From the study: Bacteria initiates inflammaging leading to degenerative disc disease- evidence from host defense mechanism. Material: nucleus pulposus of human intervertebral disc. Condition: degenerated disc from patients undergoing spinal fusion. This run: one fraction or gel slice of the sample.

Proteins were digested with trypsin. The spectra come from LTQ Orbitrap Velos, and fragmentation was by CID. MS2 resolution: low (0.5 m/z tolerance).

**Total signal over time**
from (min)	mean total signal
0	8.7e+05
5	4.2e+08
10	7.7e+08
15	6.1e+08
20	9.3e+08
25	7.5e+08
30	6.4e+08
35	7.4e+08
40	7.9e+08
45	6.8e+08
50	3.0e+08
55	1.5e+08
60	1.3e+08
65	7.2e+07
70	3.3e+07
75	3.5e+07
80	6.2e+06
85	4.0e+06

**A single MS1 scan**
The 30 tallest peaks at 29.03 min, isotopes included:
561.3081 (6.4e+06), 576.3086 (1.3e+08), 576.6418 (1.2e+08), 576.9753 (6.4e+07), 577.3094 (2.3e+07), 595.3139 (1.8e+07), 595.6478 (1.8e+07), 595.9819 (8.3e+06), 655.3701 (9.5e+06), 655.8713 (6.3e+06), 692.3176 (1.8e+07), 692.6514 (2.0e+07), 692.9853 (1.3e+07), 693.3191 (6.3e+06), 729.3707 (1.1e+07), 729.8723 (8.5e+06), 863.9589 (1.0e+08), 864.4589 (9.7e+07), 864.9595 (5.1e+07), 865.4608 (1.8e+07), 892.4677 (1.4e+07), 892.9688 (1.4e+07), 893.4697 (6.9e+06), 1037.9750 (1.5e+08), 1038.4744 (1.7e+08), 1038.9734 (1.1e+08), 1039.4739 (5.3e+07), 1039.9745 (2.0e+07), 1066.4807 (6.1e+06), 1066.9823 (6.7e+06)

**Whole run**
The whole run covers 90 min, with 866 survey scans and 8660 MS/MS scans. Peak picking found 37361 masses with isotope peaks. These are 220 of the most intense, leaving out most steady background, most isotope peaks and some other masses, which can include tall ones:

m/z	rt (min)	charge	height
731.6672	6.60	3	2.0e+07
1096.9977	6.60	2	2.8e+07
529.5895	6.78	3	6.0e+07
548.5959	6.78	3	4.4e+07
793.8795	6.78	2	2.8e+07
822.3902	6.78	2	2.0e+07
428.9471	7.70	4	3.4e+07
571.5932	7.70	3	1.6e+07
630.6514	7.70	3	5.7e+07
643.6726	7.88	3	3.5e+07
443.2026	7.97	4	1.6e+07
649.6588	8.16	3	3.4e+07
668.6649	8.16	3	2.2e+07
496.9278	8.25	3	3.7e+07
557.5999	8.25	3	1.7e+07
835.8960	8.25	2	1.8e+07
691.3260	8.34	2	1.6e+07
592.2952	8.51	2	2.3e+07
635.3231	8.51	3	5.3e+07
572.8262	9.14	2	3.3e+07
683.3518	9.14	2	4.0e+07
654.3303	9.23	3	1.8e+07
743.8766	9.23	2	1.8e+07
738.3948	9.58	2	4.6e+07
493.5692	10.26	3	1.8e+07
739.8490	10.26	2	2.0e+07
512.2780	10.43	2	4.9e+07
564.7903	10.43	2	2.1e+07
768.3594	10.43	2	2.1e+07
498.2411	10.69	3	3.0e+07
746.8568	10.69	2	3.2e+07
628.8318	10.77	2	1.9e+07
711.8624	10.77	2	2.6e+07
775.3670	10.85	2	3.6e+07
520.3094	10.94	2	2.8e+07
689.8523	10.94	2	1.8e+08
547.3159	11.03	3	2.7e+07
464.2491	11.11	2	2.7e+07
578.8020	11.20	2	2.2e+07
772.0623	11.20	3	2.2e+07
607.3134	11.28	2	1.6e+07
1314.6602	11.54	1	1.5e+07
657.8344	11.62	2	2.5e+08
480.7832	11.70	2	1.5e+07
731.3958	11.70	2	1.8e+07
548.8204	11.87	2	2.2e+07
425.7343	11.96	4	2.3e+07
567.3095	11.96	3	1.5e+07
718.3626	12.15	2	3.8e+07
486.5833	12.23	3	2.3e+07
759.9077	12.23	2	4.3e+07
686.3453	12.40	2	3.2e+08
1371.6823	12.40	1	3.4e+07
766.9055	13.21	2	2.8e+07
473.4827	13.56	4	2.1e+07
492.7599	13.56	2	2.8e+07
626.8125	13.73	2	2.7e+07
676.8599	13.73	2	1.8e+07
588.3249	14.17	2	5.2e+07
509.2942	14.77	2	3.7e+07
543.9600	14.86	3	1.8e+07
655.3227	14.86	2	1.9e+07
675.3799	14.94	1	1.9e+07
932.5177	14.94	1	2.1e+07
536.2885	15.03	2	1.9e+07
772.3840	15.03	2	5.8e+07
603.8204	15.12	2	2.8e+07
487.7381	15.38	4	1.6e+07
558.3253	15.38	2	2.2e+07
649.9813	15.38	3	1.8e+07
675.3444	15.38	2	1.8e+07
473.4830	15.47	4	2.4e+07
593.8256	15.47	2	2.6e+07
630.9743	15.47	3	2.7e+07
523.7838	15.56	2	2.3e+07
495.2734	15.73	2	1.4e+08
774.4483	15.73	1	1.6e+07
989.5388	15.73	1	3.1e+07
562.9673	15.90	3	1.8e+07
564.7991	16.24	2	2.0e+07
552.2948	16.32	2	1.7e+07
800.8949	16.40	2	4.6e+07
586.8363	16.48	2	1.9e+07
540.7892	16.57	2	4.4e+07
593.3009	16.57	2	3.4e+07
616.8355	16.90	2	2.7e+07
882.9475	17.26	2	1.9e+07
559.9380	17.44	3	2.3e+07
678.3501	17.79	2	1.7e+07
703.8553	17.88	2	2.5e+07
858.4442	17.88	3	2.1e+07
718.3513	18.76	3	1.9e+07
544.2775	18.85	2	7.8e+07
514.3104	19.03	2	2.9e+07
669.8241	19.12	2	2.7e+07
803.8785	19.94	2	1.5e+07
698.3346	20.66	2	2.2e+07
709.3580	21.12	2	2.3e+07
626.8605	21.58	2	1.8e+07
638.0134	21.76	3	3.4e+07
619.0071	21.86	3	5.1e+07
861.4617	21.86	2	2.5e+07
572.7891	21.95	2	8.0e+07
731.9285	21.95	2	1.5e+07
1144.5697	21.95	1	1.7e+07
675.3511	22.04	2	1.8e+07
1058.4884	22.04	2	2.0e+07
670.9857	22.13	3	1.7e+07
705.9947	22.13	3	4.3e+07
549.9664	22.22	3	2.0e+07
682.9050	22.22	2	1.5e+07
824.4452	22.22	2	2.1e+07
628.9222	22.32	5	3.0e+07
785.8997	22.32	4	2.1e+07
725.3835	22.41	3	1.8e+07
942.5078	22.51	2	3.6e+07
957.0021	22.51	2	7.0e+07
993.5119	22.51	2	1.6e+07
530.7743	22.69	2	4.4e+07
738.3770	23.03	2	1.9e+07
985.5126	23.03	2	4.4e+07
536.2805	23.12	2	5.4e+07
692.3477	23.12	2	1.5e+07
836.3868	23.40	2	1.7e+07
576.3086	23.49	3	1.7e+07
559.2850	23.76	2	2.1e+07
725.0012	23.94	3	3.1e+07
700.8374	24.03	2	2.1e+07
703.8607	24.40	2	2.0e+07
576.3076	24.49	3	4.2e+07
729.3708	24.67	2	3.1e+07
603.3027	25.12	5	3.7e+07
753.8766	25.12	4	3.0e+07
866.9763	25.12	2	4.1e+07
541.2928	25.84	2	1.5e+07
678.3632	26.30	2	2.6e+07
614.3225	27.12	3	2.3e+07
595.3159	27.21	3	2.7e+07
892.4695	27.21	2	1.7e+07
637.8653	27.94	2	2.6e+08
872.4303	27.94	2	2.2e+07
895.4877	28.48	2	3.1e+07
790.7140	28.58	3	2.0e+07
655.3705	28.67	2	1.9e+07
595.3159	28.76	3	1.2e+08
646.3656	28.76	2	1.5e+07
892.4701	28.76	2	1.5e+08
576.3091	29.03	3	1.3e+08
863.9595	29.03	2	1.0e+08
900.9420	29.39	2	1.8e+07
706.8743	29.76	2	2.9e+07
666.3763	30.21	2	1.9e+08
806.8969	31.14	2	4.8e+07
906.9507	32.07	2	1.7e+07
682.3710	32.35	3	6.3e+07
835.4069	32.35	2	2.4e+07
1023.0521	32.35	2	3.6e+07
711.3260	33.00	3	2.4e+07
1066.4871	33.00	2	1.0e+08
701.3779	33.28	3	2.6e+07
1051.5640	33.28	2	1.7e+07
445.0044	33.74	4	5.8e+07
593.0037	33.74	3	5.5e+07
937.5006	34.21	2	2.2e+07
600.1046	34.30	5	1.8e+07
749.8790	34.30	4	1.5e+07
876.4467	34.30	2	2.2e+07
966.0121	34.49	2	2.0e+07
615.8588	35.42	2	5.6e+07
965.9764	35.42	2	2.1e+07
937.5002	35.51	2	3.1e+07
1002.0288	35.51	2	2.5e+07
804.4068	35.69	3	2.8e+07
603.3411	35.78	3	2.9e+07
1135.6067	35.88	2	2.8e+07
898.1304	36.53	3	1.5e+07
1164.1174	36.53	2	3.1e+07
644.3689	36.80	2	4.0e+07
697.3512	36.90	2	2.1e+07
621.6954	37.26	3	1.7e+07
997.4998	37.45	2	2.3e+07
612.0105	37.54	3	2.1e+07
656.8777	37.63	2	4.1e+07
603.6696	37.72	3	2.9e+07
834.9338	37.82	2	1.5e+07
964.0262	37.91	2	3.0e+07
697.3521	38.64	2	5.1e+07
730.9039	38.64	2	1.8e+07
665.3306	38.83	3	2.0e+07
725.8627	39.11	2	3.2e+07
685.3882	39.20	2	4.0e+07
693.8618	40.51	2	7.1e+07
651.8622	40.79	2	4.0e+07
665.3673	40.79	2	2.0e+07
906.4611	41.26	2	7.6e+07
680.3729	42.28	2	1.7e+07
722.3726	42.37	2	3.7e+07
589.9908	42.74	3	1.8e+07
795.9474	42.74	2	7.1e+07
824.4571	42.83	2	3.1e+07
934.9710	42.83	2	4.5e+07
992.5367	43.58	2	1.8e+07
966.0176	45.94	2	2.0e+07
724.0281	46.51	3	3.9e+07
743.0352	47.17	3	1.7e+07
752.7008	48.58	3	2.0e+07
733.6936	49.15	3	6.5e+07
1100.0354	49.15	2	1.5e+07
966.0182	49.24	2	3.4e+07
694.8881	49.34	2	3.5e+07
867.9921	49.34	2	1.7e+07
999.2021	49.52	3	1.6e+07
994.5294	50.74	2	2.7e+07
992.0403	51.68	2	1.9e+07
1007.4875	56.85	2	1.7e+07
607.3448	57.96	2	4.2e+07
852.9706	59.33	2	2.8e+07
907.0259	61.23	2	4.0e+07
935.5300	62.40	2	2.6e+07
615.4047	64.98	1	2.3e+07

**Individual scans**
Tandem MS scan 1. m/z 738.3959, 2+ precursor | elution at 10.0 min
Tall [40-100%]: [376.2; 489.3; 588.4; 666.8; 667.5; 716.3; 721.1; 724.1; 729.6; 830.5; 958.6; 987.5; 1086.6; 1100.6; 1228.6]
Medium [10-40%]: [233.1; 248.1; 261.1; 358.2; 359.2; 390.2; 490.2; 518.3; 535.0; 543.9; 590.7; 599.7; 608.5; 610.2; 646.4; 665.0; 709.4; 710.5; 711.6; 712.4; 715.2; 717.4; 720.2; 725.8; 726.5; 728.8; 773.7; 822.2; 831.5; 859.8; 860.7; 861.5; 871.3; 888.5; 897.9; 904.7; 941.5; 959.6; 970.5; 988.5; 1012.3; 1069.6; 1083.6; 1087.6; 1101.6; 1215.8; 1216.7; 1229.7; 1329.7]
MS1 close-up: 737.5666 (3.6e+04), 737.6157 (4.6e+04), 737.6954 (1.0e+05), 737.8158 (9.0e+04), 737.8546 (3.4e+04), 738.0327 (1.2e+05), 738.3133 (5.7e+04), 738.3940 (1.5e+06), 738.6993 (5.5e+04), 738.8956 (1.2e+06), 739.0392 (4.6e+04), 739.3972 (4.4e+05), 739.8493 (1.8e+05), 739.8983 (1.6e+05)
Peptide call: FLEQQNQVLQTK, secure
Protein: Keratin, type II cytoskeletal 1 (KRT1, P04264) (or a close relative), a common contaminant
Marked peaks: y4 at 489.3, y7 at 830.5, y8 at 958.6, precursor-H2O++ at 729.6, b9 at 1100.6, y6 at 716.3, y9 at 1086.6, y5 at 588.4, b8 at 987.5, b10 at 1228.6, y3 at 376.2, b8-NH3 at 970.5, y10++ at 608.5, y10 at 1215.8, b5 at 646.4, b7-NH3 at 871.3, y2 at 248.1, y11++ at 665.0, y9++ at 543.9, y3-H2O at 358.2, y7 iso1 at 831.5, b9-NH3 at 1083.6, y6 iso1 at 717.4, y8 iso1 at 959.6, b7 at 888.5, y10 iso1 at 1216.7, y9 iso1 at 1087.6, b4 at 518.3, b10 iso1 at 1229.7, b8 iso1 at 988.5, y9-NH3 at 1069.6, b9 iso1 at 1101.6, y4 iso1 at 490.2, y8-NH3 at 941.5, b3 at 390.2, b2 at 261.1, b11 at 1329.7

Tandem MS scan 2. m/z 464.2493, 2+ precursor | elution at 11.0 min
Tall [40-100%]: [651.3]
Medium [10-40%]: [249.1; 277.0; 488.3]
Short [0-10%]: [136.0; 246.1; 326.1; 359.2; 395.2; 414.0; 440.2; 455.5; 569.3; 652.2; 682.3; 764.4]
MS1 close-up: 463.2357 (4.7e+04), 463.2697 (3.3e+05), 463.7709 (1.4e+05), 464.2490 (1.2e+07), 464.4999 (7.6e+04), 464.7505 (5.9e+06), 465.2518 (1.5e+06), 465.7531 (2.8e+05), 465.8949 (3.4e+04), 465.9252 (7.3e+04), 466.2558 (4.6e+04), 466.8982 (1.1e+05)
Peptide call: YLYEIAR, secure
Protein: Albumin (ALB, P02768)
Marked peaks: y5 at 651.3, a2 at 249.1, b2 at 277.0, y4 at 488.3, y3 at 359.2, b3 at 440.2, y5 iso1 at 652.2, y6 at 764.4, y5++ at 326.1, b4 at 569.3, y2 at 246.1, b5 at 682.3

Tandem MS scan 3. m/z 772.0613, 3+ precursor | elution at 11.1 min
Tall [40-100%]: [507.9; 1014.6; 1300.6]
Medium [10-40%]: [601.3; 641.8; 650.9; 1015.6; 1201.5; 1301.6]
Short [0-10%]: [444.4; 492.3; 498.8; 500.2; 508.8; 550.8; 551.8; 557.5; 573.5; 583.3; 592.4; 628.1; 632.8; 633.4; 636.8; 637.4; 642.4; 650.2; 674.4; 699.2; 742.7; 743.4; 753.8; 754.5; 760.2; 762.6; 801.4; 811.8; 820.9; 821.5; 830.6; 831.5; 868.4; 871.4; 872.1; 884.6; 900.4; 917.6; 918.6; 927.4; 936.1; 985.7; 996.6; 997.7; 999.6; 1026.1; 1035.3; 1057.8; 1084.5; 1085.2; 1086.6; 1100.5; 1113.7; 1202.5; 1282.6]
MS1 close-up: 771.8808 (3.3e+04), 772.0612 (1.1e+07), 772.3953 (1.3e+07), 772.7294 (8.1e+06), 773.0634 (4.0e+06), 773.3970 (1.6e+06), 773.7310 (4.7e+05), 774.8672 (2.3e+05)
Peptide call: VTTVASHTSDSDVPSGVTEVVVK, secure
Protein: Clusterin (CLU, P10909)
Marked peaks: y10 at 1014.6, y10++ at 507.9, b13 at 1300.6, b13++ at 650.9, b12++ at 601.3, y10 iso1 at 1015.6, b12 at 1201.5, b13-H2O++ at 641.8, b13 iso1 at 1301.6, b12-H2O++ at 592.4, y9 at 917.6, y8 at 830.6, b21++ at 1035.3, y19-H2O+++ at 632.8, y6 at 674.4, b22++ at 1084.5, b12 iso1 at 1202.5, b20++ at 985.7, y11++ at 557.5, y10-H2O at 996.6, b17++ at 820.9, b19++ at 936.1, y21++ at 1057.8, b18++ at 871.4, y5 at 573.5, y8 iso1 at 831.5, y9 iso1 at 918.6, y11 at 1113.7, y10-H2O iso1 at 997.7

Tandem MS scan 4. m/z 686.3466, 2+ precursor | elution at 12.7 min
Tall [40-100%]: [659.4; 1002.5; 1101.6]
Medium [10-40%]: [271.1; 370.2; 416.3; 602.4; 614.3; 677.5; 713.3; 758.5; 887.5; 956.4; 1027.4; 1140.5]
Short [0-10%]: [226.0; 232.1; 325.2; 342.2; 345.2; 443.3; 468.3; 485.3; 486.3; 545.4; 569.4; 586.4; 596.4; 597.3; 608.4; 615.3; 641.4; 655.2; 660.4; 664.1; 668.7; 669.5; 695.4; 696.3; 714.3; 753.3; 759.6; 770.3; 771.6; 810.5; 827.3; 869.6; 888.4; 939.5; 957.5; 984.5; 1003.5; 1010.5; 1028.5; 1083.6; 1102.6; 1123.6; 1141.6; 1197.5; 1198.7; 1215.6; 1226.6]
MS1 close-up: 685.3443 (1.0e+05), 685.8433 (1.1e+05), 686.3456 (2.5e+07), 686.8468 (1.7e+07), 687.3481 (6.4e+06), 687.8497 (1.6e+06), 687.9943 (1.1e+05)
Peptide call: [Carbamidomethyl]-VNVDEVGGEALGR, uncertain
Protein: Hemoglobin subunit beta (HBB, P68871) (or a close relative), if the peptide is right
Marked peaks: y7 at 659.4, y10 at 1002.5, y11 at 1101.6, y8 at 758.5, b5 at 614.3, b3 at 370.2, b2 at 271.1, b6 at 713.3, y6 at 602.4, y9 at 887.5, precursor-H2O++ at 677.5, b11 at 1140.5, y4 at 416.3, b9 at 956.4, b10 at 1027.4, b4 at 485.3, b7 at 770.3, b5-NH3 at 597.3, y10 iso1 at 1003.5, y7 iso1 at 660.4, y12 at 1215.6, y2 at 232.1, y11 iso1 at 1102.6, b6-NH3 at 696.3, y3 at 345.2, b4-NH3 at 468.3, y5 at 545.4, y10-H2O at 984.5, b7-NH3 at 753.3, a3 at 342.2, y8 iso1 at 759.6, b11 iso1 at 1141.6, y11-H2O at 1083.6, b11-NH3 at 1123.6, y9 iso1 at 888.4, b8 at 827.3, b9-NH3 at 939.5, y7-H2O at 641.4, b10 iso1 at 1028.5, b6 iso1 at 714.3, b5 iso1 at 615.3, b9 iso1 at 957.5, b4 iso1 at 486.3

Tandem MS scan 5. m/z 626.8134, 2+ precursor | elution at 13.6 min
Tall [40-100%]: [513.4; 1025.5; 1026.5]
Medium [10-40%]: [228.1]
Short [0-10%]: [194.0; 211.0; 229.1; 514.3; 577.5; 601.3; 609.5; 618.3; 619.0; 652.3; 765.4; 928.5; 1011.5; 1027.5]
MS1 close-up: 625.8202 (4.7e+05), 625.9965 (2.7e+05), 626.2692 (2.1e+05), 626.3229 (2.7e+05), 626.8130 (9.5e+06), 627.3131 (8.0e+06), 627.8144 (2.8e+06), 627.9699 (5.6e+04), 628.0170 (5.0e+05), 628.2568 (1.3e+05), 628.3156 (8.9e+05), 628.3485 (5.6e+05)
Peptide call: VQPYLDDFQK, secure
Protein: Apolipoprotein A-I (APOA1, P02647)
Marked peaks: y8 at 1025.5, y8 iso1 at 1026.5, y8++ at 513.4, b2 at 228.1, b2-NH3 at 211.0, b5 at 601.3

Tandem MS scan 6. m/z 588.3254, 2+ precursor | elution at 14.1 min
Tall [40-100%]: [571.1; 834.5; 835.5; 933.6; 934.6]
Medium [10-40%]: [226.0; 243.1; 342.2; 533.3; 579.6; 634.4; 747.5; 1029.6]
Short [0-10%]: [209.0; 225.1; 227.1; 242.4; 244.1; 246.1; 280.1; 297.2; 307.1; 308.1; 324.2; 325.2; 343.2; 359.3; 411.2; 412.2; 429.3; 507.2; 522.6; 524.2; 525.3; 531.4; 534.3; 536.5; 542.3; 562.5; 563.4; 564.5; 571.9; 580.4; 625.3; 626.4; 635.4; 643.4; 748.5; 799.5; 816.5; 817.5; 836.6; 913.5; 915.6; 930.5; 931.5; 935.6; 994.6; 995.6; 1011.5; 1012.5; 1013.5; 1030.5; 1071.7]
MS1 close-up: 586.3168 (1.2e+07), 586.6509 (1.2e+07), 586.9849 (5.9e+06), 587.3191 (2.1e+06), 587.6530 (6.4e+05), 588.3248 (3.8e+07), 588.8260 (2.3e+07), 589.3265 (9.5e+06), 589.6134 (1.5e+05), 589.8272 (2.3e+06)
Peptide call: NQVSLTC[Propionamide]LVK, secure
Protein: Immunoglobulin gamma-1 heavy chain (P0DOX5) (or a close relative)
Marked peaks: y7 at 834.5, y8 at 933.6, y8 iso1 at 934.6, y7 iso1 at 835.5, b3 at 342.2, b2 at 243.1, precursor-H2O++ at 579.6, y5 at 634.4, y6 at 747.5, y4 at 533.3, b2-NH3 at 226.0, b9 at 1029.6, b5-H2O at 524.2, b9-NH3 at 1012.5, y5 iso1 at 635.4, b9 iso1 at 1030.5, y6 iso1 at 748.5, b6 at 643.4, b3-NH3 at 325.2, y9++ at 531.4, b4 at 429.3, b4-NH3 at 412.2, y4 iso1 at 534.3, b6-NH3 at 626.4, b9-H2O at 1011.5, b9-NH3 iso1 at 1013.5, b8 at 930.5, y2 at 246.1, y3 at 359.3, b5 at 542.3, b8 iso1 at 931.5

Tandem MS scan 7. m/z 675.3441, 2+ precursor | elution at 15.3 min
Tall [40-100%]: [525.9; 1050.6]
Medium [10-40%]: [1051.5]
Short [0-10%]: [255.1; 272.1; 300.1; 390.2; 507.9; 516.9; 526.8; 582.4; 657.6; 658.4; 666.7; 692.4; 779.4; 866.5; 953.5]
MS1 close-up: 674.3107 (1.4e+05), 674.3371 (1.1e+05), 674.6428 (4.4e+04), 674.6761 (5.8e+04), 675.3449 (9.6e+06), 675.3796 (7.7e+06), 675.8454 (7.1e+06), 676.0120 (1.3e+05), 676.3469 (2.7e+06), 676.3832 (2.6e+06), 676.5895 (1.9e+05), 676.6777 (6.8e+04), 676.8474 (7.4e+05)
Peptide call: WLPSSSPVTGYR, secure
Protein: Fibronectin (FN1, P02751)
Marked peaks: y10++ at 525.9, y10 at 1050.6, y10 iso1 at 1051.5, a2 at 272.1, b2 at 300.1, y6 at 692.4, y10-H2O++ at 516.9, y7 at 779.4, y8 at 866.5, y9 at 953.5, b6 at 658.4

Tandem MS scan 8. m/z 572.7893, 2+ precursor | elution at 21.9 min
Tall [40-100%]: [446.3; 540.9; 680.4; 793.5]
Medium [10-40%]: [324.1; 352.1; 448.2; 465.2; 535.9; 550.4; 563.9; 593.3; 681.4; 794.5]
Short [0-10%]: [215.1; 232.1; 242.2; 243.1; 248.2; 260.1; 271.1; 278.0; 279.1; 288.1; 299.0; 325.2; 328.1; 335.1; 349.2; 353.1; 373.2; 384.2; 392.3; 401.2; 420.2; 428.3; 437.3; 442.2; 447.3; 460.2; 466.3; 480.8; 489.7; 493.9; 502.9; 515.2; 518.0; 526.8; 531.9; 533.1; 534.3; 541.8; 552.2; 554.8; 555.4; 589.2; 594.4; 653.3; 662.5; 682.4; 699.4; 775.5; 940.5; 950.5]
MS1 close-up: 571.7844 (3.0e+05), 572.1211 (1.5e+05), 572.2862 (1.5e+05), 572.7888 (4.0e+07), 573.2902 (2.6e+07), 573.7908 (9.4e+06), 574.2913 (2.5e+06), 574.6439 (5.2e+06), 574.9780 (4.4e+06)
Peptide call: [Carbamidomethyl]-M[Oxidation]FLSFPTTK, probable
Protein: Hemoglobin subunit alpha (HBA1, P69905) (or a close relative)
Marked peaks: y7 at 793.5, y6 at 680.4, y4 at 446.3, a2 at 324.1, b2 at 352.1, b3 at 465.2, y5 at 593.3, b3-NH3 at 448.2, y7 iso1 at 794.5, precursor-H2O++ at 563.9, b4 at 552.2, y8 at 940.5, b4-H2O at 534.3, y4-H2O at 428.3, y5 iso1 at 594.4, y7-H2O at 775.5, y6-H2O at 662.5, y3 at 349.2, b3 iso1 at 466.3, b2 iso1 at 353.1

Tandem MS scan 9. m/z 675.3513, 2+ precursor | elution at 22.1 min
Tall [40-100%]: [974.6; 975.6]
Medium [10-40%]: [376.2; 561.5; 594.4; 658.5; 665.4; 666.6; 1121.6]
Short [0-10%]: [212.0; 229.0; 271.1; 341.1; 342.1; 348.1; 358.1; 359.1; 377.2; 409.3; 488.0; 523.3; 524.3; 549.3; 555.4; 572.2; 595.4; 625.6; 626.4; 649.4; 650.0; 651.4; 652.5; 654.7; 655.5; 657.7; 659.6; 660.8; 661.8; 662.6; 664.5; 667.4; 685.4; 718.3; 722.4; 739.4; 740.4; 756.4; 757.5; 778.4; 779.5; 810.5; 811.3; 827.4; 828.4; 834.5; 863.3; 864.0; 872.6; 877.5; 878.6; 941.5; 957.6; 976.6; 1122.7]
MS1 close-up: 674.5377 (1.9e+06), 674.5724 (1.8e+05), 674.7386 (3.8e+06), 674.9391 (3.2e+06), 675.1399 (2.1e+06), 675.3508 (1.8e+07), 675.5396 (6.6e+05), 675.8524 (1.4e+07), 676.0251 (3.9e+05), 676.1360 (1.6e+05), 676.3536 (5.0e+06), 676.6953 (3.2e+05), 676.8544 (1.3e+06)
Peptide call: NNFPVLAANSFR, secure
Protein: Chondroadherin (CHAD, O15335)
Marked peaks: y9 at 974.6, y9 iso1 at 975.6, b3 at 376.2, y10++ at 561.5, y6 at 665.4, y5 at 594.4, y10 at 1121.6, y7 at 778.4, b2 at 229.0, b3-NH3 at 359.1, y4 at 523.3, b7 at 756.4, y10 iso1 at 1122.7, b3 iso1 at 377.2, y9++ at 488.0, b8-NH3 at 810.5, b7-NH3 at 739.4, y5 iso1 at 595.4, b5 at 572.2, b2-NH3 at 212.0, y7 iso1 at 779.5, b8 at 827.4, y8 at 877.5, y3 at 409.3, b3-H2O at 358.1, b5-NH3 at 555.4, y9-NH3 at 957.6, b8-NH3 iso1 at 811.3, y4 iso1 at 524.3, b7-NH3 iso1 at 740.4, b9 at 941.5, y8 iso1 at 878.6, b7 iso1 at 757.5, b8 iso1 at 828.4

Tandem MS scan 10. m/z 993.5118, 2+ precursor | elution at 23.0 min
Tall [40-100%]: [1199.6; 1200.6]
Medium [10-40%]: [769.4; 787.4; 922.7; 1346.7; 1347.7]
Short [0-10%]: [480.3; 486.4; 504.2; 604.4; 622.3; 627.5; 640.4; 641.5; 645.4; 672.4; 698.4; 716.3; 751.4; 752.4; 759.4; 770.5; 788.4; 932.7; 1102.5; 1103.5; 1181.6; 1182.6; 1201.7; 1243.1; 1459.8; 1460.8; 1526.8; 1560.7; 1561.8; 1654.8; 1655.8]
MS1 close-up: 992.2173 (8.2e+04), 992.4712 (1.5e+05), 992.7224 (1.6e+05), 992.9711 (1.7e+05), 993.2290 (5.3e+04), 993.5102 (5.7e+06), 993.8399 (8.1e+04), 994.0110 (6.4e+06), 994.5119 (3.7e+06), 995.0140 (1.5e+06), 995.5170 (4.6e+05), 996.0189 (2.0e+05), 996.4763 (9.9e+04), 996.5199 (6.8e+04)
Peptide call: AAPSVTLFPPSSEELQANK, probable
Protein: Immunoglobulin lambda constant 2 (IGLC2, P0DOY2) (or a close relative)
Marked peaks: y11 at 1199.6, y11 iso1 at 1200.6, y12 at 1346.7, b8-H2O at 769.4, b8 at 787.4, y17++ at 922.7, y12 iso1 at 1347.7, b8 iso1 at 788.4, b7-H2O at 622.3, y14 iso1 at 1561.8, y14 at 1560.7, b7 at 640.4, y13 at 1459.8, y11-NH3 at 1182.6, a8 at 759.4, y10 at 1102.5, y13 iso1 at 1460.8, y11-H2O at 1181.6, b7 iso1 at 641.5, y10 iso1 at 1103.5, b15 at 1526.8

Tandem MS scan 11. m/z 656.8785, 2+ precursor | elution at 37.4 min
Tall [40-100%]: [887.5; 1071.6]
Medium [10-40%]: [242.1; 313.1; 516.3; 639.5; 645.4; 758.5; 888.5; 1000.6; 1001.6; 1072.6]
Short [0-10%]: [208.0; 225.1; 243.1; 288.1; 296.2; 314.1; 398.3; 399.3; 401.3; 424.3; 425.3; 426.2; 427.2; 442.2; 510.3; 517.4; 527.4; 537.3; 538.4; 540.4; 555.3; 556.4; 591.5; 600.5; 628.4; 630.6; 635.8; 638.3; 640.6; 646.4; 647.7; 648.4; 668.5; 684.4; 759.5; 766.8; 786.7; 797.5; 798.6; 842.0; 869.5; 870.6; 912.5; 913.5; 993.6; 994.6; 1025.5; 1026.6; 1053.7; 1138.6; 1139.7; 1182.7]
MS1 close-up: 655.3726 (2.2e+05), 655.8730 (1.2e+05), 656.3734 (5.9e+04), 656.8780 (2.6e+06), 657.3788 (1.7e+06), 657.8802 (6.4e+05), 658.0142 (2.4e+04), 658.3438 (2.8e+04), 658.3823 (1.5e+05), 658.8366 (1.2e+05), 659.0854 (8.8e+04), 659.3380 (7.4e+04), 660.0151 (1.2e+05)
Peptide call: IQAIELEDLLR, secure
Protein: Biglycan (BGN, P21810)
Marked peaks: y9 at 1071.6, y7 at 887.5, y9 iso1 at 1072.6, y8 at 1000.6, y6 at 758.5, b3 at 313.1, y5 at 645.4, b2 at 242.1, y7 iso1 at 888.5, y4 at 516.3, y8 iso1 at 1001.6, y10++ at 600.5, b4 at 426.2, y10-H2O++ at 591.5, b5 at 555.3, a4 at 398.3, y6 iso1 at 759.5, b9 at 1025.5, y5 iso1 at 646.4, b2-NH3 at 225.1, b7 at 797.5, y3 at 401.3, b10 at 1138.6, y7-H2O at 869.5, y2 at 288.1, b4 iso1 at 427.2, b8 at 912.5, b5-H2O at 537.3, y7-H2O iso1 at 870.6, y4 iso1 at 517.4, b6 at 668.5, b5 iso1 at 556.4, b3-NH3 at 296.2, b9 iso1 at 1026.6, b8 iso1 at 913.5, b7 iso1 at 798.6, b10 iso1 at 1139.7

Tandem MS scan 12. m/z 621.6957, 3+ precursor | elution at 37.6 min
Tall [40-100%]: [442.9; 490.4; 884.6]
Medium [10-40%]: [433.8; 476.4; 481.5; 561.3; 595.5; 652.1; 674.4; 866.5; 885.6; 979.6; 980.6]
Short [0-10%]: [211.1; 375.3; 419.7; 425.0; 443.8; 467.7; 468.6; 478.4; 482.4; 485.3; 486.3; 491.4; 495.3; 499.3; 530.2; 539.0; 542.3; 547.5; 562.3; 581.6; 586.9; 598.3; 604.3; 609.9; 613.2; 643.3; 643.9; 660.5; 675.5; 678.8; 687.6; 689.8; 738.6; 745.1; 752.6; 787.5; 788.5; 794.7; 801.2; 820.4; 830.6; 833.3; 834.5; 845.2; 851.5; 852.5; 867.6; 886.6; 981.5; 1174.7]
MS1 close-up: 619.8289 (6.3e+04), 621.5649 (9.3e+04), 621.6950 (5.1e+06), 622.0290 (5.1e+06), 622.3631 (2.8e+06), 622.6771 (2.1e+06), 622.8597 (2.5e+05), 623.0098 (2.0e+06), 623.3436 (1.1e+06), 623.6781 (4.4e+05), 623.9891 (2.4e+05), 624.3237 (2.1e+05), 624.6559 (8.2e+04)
Peptide call: KEGGLGPLNIPLLADVTR, secure
Protein: Peroxiredoxin-2 (PRDX2, P32119)
Marked peaks: y8 at 884.6, y8++ at 442.9, b10++ or y4 at 490.4, b10 at 979.6, y8 iso1 at 885.6, y5 at 561.3, y6 at 674.4, b9 at 866.5, b13++ at 652.1, b10 iso1 at 980.6, b10-H2O++ at 481.5, b9++ at 433.8, b12++ at 595.5, b14++ at 687.6, y7 at 787.5, b11++ at 539.0, y5 iso1 at 562.3, b5 at 485.3, b17++ at 845.2, y9++ at 499.3, y6 iso1 at 675.5, b15++ at 745.1, y3 at 375.3, b6 at 542.3, y7 iso1 at 788.5, b5 iso1 at 486.3

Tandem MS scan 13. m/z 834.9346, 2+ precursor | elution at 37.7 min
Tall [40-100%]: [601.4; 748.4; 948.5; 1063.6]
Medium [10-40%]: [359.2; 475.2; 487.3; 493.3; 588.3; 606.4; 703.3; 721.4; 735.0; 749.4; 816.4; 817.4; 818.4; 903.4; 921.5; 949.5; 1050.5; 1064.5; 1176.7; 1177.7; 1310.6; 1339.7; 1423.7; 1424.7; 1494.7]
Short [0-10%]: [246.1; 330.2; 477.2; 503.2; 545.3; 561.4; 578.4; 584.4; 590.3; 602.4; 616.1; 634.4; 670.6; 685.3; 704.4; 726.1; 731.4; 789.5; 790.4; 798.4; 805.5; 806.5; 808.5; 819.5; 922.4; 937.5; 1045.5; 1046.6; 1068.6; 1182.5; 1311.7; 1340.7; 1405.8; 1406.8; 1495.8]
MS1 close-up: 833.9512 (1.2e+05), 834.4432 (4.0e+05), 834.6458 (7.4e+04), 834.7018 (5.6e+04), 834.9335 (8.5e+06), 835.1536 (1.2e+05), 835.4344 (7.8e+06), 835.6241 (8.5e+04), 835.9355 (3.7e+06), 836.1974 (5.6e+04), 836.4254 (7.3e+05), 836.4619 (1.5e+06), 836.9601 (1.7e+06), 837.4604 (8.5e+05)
Peptide call: SLEYLDLSFNQIAR, secure
Protein: Lumican (LUM, P51884)
Marked peaks: y9 at 1063.6, y6 at 748.4, y5 at 601.4, y8 at 948.5, b6-H2O at 703.3, y10 at 1176.7, b6 at 721.4, b7-H2O at 816.4, b8 at 921.5, b12 at 1423.7, y9 iso1 at 1064.5, b5-H2O at 588.3, b13 at 1494.7, b5 at 606.4, b8-H2O at 903.4, y4 at 487.3, y11 at 1339.7, b11 at 1310.6, y6 iso1 at 749.4, b9-H2O at 1050.5, b4-H2O at 475.2, y3 at 359.2, y12++ at 735.0, y10 iso1 at 1177.7, b4 at 493.3, y8 iso1 at 949.5, b12 iso1 at 1424.7, y11++ at 670.6, b10 at 1182.5, b13 iso1 at 1495.8, b9 at 1068.6, y5 iso1 at 602.4, a7 at 806.5, y11 iso1 at 1340.7, y9-NH3 at 1046.6, a5 at 578.4, b3 at 330.2, b8 iso1 at 922.4, y9-H2O at 1045.5, y2 at 246.1, y5-NH3 at 584.4, b12-H2O at 1405.8, b11 iso1 at 1311.7, y6-NH3 at 731.4

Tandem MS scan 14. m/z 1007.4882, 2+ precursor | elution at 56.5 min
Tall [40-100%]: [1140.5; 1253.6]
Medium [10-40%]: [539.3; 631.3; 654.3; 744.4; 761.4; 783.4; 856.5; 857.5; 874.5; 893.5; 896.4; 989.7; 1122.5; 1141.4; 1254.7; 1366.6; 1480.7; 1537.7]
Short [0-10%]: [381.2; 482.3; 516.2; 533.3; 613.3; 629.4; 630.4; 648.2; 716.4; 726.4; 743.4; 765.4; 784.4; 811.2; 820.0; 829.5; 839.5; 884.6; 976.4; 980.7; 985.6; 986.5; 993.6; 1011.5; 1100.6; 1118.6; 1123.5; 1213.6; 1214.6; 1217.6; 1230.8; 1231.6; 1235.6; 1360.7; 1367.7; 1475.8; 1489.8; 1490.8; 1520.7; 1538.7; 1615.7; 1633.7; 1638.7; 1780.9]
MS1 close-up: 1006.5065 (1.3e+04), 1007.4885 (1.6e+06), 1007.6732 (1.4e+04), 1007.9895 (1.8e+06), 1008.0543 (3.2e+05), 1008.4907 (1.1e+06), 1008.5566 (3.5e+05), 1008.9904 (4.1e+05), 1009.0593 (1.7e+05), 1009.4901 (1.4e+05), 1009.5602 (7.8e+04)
Peptide call: LDFTGNLIEDIEDGTFSK, secure
Protein: Mimecan (OGN, P20774)
Marked peaks: y10 at 1140.5, y11 at 1253.6, y7 at 783.4, y12 at 1366.6, y14 at 1537.7, b8-NH3 at 857.5, y8 at 896.4, b7-NH3 at 744.4, y16++ at 893.5, b7 at 761.4, y11 iso1 at 1254.7, y10 iso1 at 1141.4, y13 at 1480.7, b6-NH3 at 631.3, y6 at 654.3, b8 at 874.5, y5 at 539.3, y10-H2O at 1122.5, b8-H2O at 856.5, b11 at 1231.6, b13 at 1475.8, y15 at 1638.7, b7-H2O at 743.4, b12 at 1360.7, b10 at 1118.6, b9-NH3 at 986.5, b6 at 648.2, y14 iso1 at 1538.7, y11-H2O at 1235.6, y3 at 381.2, y7-H2O at 765.4, b9-H2O at 985.6, y9 at 1011.5, b15 at 1633.7, y15++ at 820.0, y12 iso1 at 1367.7, b11-H2O at 1213.6, b15-H2O at 1615.7, y4 at 482.3, b6-H2O at 630.4, b10-H2O at 1100.6, y14-NH3 at 1520.7, b16 at 1780.9, y7 iso1 at 784.4, b5-H2O at 516.2, y9-H2O at 993.6

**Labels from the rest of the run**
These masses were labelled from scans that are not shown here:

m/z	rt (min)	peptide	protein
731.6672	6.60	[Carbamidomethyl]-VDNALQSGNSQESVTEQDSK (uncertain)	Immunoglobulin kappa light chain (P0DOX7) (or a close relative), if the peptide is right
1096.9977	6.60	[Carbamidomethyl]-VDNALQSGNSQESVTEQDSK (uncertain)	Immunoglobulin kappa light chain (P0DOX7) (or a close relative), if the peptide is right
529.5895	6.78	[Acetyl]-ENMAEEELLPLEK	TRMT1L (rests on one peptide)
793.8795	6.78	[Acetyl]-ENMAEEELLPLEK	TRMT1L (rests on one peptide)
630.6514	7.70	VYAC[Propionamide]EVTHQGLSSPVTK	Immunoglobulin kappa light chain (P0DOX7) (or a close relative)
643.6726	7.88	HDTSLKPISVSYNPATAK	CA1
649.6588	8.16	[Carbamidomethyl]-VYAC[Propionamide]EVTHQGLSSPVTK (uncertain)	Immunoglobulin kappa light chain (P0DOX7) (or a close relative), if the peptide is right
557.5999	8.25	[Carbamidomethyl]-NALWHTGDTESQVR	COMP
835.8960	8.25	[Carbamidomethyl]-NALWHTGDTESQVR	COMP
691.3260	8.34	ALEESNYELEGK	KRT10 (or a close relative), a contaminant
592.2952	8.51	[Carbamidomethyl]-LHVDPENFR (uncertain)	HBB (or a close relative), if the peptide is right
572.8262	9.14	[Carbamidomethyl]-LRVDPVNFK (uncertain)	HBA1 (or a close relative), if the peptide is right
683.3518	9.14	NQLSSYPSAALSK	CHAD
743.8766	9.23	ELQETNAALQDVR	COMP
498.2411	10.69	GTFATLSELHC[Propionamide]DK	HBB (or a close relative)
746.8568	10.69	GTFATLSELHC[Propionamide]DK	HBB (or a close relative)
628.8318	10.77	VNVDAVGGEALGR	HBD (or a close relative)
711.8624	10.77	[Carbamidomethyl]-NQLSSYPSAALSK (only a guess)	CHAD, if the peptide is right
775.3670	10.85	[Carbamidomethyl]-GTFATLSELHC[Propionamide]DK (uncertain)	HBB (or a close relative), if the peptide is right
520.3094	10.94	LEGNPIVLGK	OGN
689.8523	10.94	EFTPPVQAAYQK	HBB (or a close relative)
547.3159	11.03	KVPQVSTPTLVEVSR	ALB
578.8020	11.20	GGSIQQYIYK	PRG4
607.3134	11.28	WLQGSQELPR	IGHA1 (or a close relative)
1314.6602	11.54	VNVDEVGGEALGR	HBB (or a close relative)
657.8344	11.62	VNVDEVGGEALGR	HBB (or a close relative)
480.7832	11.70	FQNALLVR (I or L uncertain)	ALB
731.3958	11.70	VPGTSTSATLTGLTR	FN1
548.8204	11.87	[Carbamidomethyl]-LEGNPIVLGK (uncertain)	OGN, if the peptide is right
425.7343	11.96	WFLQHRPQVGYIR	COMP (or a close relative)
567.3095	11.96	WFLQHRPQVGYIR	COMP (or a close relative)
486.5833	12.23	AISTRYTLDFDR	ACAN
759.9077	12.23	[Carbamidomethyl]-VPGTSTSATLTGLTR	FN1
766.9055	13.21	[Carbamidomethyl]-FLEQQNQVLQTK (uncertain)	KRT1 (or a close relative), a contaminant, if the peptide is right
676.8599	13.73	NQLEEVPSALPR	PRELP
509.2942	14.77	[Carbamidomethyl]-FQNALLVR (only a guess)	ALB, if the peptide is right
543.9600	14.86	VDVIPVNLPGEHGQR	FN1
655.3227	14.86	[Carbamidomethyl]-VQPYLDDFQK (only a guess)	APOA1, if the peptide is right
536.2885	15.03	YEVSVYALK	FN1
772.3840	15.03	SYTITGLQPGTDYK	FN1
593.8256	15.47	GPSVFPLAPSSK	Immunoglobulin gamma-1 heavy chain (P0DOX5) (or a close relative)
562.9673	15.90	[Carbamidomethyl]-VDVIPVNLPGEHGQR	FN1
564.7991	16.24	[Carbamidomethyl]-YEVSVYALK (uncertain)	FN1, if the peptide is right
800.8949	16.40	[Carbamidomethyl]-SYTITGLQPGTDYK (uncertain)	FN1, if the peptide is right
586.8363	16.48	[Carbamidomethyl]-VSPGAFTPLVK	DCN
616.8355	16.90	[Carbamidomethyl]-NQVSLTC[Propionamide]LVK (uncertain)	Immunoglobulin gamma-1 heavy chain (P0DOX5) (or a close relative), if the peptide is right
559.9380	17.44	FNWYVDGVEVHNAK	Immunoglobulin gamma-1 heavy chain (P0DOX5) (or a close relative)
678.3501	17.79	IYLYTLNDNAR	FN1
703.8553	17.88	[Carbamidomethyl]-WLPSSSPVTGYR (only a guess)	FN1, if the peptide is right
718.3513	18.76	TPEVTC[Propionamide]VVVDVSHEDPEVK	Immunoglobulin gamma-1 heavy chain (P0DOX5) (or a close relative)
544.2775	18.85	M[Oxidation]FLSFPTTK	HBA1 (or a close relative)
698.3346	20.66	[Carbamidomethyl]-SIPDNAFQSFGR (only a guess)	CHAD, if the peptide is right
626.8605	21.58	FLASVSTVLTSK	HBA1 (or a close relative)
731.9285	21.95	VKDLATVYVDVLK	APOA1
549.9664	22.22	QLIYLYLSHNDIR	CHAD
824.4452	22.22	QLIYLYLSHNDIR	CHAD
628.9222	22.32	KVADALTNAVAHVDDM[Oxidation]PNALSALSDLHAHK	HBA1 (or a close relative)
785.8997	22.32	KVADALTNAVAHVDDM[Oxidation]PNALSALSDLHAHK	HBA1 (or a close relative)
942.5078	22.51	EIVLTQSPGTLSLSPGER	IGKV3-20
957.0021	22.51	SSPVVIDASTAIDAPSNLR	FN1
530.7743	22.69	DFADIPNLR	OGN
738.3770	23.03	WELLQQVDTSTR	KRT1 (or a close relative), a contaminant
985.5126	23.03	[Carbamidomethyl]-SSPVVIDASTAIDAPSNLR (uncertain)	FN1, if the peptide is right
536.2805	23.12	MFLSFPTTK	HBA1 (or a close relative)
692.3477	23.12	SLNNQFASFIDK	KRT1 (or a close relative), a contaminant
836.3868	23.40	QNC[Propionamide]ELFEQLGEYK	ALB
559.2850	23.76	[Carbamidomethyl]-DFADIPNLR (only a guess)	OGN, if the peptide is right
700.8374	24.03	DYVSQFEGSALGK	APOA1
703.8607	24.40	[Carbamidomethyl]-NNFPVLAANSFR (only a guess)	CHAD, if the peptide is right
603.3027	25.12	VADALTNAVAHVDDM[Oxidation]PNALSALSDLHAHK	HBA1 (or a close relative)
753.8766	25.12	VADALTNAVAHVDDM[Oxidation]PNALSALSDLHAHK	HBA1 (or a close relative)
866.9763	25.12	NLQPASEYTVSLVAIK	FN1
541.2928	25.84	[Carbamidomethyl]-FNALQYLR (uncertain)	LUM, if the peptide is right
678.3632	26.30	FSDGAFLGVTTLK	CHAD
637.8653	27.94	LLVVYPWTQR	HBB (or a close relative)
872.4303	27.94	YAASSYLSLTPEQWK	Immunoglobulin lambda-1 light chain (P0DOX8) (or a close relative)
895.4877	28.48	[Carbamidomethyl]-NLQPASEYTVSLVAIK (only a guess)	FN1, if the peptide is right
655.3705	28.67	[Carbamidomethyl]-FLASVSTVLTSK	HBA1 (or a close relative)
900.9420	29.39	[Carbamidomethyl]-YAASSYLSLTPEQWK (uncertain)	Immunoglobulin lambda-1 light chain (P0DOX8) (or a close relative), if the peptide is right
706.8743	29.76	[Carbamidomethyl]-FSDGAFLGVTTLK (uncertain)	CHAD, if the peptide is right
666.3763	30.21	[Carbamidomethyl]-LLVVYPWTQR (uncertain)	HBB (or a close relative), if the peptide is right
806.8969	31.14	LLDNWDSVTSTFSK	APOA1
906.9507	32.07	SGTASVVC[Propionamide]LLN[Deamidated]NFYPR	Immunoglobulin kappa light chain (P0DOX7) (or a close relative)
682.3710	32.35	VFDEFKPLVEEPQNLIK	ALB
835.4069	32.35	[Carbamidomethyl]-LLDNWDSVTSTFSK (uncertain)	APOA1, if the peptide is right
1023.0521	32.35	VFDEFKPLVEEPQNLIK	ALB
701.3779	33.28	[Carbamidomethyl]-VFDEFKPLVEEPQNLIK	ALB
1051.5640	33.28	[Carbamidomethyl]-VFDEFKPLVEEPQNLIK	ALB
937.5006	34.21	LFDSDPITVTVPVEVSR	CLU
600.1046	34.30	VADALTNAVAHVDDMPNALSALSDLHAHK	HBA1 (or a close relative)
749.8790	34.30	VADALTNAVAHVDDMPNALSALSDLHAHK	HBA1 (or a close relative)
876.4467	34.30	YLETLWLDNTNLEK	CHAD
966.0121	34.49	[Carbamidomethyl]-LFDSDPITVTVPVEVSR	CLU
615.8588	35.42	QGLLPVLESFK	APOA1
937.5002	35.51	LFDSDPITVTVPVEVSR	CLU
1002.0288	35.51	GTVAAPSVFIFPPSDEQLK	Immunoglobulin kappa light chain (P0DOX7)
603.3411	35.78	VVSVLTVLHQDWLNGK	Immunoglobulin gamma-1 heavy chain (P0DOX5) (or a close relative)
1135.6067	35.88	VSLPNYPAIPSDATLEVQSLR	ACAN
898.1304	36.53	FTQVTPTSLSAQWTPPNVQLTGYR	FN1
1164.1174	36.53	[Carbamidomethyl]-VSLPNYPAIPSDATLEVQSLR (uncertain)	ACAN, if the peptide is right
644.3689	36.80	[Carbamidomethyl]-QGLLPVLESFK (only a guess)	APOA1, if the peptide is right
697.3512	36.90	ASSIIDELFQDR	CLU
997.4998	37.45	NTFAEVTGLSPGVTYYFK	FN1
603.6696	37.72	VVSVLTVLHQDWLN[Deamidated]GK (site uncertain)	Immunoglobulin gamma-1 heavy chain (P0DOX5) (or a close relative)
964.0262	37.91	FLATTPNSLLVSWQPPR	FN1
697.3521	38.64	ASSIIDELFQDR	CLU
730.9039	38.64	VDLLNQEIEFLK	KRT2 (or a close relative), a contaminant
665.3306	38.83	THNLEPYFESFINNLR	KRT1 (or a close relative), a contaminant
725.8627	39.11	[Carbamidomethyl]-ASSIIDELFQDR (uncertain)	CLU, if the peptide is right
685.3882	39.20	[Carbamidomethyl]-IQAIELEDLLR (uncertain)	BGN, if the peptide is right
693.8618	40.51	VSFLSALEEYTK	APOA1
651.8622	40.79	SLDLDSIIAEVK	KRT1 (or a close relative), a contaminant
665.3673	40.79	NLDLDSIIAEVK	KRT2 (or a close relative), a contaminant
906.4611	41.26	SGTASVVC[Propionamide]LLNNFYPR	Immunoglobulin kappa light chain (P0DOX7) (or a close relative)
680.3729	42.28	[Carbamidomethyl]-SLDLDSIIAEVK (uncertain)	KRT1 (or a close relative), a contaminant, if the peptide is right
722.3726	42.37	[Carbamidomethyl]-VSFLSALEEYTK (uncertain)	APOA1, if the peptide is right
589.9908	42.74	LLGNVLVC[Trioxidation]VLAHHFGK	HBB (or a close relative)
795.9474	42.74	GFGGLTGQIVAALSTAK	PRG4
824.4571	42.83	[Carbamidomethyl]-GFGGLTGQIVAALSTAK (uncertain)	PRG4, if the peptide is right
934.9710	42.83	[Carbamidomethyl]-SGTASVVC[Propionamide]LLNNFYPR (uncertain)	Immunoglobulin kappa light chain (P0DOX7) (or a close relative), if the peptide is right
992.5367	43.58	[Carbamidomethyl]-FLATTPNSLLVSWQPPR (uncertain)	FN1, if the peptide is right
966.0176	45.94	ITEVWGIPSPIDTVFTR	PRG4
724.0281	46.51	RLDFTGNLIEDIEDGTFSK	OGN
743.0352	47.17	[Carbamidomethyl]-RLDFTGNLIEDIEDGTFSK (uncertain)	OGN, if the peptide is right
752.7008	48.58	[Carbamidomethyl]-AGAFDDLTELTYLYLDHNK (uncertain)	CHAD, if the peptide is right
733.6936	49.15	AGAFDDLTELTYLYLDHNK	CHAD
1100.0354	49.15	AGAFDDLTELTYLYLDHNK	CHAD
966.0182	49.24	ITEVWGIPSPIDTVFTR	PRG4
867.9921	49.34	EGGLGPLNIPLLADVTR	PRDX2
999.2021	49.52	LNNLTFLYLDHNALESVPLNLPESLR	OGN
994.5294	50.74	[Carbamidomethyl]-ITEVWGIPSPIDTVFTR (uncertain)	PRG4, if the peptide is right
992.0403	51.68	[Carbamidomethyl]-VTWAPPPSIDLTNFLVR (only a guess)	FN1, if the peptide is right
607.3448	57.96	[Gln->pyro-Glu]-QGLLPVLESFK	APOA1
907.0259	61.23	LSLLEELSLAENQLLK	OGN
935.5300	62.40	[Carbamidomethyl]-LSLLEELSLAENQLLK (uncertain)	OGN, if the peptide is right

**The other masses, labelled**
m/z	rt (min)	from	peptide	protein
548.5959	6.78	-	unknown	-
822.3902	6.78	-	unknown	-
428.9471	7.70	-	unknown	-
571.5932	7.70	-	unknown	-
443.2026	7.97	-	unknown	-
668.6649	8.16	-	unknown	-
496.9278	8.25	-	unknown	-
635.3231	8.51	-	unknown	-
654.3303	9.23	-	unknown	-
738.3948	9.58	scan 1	FLEQQNQVLQTK	KRT1 (or a close relative), a contaminant
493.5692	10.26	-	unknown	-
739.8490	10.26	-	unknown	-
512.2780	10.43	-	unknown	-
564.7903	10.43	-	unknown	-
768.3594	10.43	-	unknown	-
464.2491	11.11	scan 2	YLYEIAR	ALB
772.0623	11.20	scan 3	VTTVASHTSDSDVPSGVTEVVVK	CLU
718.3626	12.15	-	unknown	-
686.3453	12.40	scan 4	[Carbamidomethyl]-VNVDEVGGEALGR (uncertain)	HBB (or a close relative), if the peptide is right
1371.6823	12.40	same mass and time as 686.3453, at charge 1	[Carbamidomethyl]-VNVDEVGGEALGR (uncertain)	HBB (or a close relative), if the peptide is right
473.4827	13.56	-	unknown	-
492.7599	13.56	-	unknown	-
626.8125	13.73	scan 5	VQPYLDDFQK	APOA1
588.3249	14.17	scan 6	NQVSLTC[Propionamide]LVK	Immunoglobulin gamma-1 heavy chain (P0DOX5) (or a close relative)
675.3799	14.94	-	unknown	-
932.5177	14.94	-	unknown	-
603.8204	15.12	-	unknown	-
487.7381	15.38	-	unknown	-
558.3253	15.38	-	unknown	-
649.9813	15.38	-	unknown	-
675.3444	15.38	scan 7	WLPSSSPVTGYR	FN1
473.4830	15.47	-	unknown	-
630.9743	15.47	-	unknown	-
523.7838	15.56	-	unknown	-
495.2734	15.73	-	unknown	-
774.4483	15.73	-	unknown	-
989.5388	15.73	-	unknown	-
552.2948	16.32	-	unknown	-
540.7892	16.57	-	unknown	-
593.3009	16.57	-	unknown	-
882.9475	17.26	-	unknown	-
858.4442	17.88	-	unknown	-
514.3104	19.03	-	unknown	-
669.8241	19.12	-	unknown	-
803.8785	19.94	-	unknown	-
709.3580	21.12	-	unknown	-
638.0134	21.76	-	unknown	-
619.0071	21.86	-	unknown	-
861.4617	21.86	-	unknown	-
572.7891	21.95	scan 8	[Carbamidomethyl]-M[Oxidation]FLSFPTTK	HBA1 (or a close relative)
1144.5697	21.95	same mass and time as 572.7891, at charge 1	[Carbamidomethyl]-M[Oxidation]FLSFPTTK	HBA1 (or a close relative)
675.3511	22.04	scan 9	NNFPVLAANSFR	CHAD
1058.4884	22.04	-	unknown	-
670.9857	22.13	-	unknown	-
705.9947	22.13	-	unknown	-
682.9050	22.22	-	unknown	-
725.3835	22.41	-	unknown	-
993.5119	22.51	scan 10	AAPSVTLFPPSSEELQANK	IGLC2 (or a close relative)
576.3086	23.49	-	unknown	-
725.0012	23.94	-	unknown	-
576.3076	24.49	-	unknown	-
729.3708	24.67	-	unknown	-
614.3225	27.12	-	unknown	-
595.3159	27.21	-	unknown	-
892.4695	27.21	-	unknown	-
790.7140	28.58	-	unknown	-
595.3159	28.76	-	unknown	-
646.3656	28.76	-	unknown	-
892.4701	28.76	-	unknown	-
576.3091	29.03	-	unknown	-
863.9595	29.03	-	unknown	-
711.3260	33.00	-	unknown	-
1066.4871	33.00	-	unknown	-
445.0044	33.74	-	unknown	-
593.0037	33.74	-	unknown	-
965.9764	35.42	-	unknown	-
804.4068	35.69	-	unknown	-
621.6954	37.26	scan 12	KEGGLGPLNIPLLADVTR	PRDX2
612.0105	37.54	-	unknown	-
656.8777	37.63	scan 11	IQAIELEDLLR	BGN
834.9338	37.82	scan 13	SLEYLDLSFNQIAR	LUM
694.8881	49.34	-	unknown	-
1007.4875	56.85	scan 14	LDFTGNLIEDIEDGTFSK	OGN
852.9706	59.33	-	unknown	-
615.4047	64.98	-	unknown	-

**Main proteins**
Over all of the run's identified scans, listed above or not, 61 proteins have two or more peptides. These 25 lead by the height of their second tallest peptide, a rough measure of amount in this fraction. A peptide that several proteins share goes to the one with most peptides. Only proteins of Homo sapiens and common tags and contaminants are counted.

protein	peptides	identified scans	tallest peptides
Hemoglobin subunit beta (HBB, P68871)	13	178	3.2e+08 2.6e+08 1.8e+08
Hemoglobin subunit alpha (HBA1, P69905)	9	169	8.0e+07 7.5e+07 5.8e+07
Fibronectin (FN1, P02751)	51	502	7.0e+07 5.8e+07 4.3e+07
Immunoglobulin kappa light chain (P0DOX7)	9	282	7.6e+07 5.7e+07 4.9e+07
Albumin (ALB, P02768)	26	160	6.3e+07 5.6e+07 3.7e+07
Apolipoprotein A-I (APOA1, P02647)	14	98	7.1e+07 5.6e+07 4.8e+07
Chondroadherin (CHAD, O15335)	14	170	6.5e+07 4.0e+07 2.9e+07
Mimecan (OGN, P20774)	8	151	4.4e+07 4.0e+07 3.9e+07
Keratin, type II cytoskeletal 1 (KRT1, P04264), a common contaminant	22	76	4.6e+07 4.0e+07 2.0e+07
Carbonic anhydrase 1 (CA1, P00915)	9	69	3.7e+07 3.5e+07 1.4e+07
Proteoglycan 4 (PRG4, Q92954)	13	103	7.1e+07 3.4e+07 2.2e+07
Clusterin (CLU, P10909)	8	77	5.1e+07 3.1e+07 3.0e+07
Immunoglobulin gamma-1 heavy chain (P0DOX5) (or a close relative)	12	91	5.2e+07 2.9e+07 2.8e+07
Aggrecan core protein (ACAN, P16112)	8	54	3.1e+07 2.3e+07 1.6e+07
Cartilage oligomeric matrix protein (COMP, P49747)	9	216	2.3e+07 1.8e+07 1.8e+07
Keratin, type II cytoskeletal 2 epidermal (KRT2, P35908), a common contaminant	9	37	2.0e+07 1.8e+07 7.3e+06
Peroxiredoxin-2 (PRDX2, P32119)	5	21	1.7e+07 1.7e+07 6.6e+06
Keratin, type I cytoskeletal 10 (KRT10, P13645), a common contaminant	13	87	1.6e+07 1.5e+07 1.4e+07
Lumican (LUM, P51884)	8	56	1.5e+07 1.5e+07 7.6e+06
Prolargin (PRELP, P51888)	8	33	1.8e+07 1.4e+07 9.5e+06
Hemoglobin subunit delta (HBD, P02042)	3	8	1.9e+07 1.2e+07 4.4e+06
Immunoglobulin lambda-1 light chain (P0DOX8) (or a close relative)	3	47	2.2e+07 1.1e+07 5.4e+06
Fibrinogen beta chain (FGB, P02675)	12	35	1.4e+07 1.1e+07 1.1e+07
Biglycan (BGN, P21810)	8	33	4.1e+07 1.1e+07 5.0e+06
Carbonic anhydrase 2 (CA2, P00918)	5	21	1.1e+07 9.7e+06 7.5e+06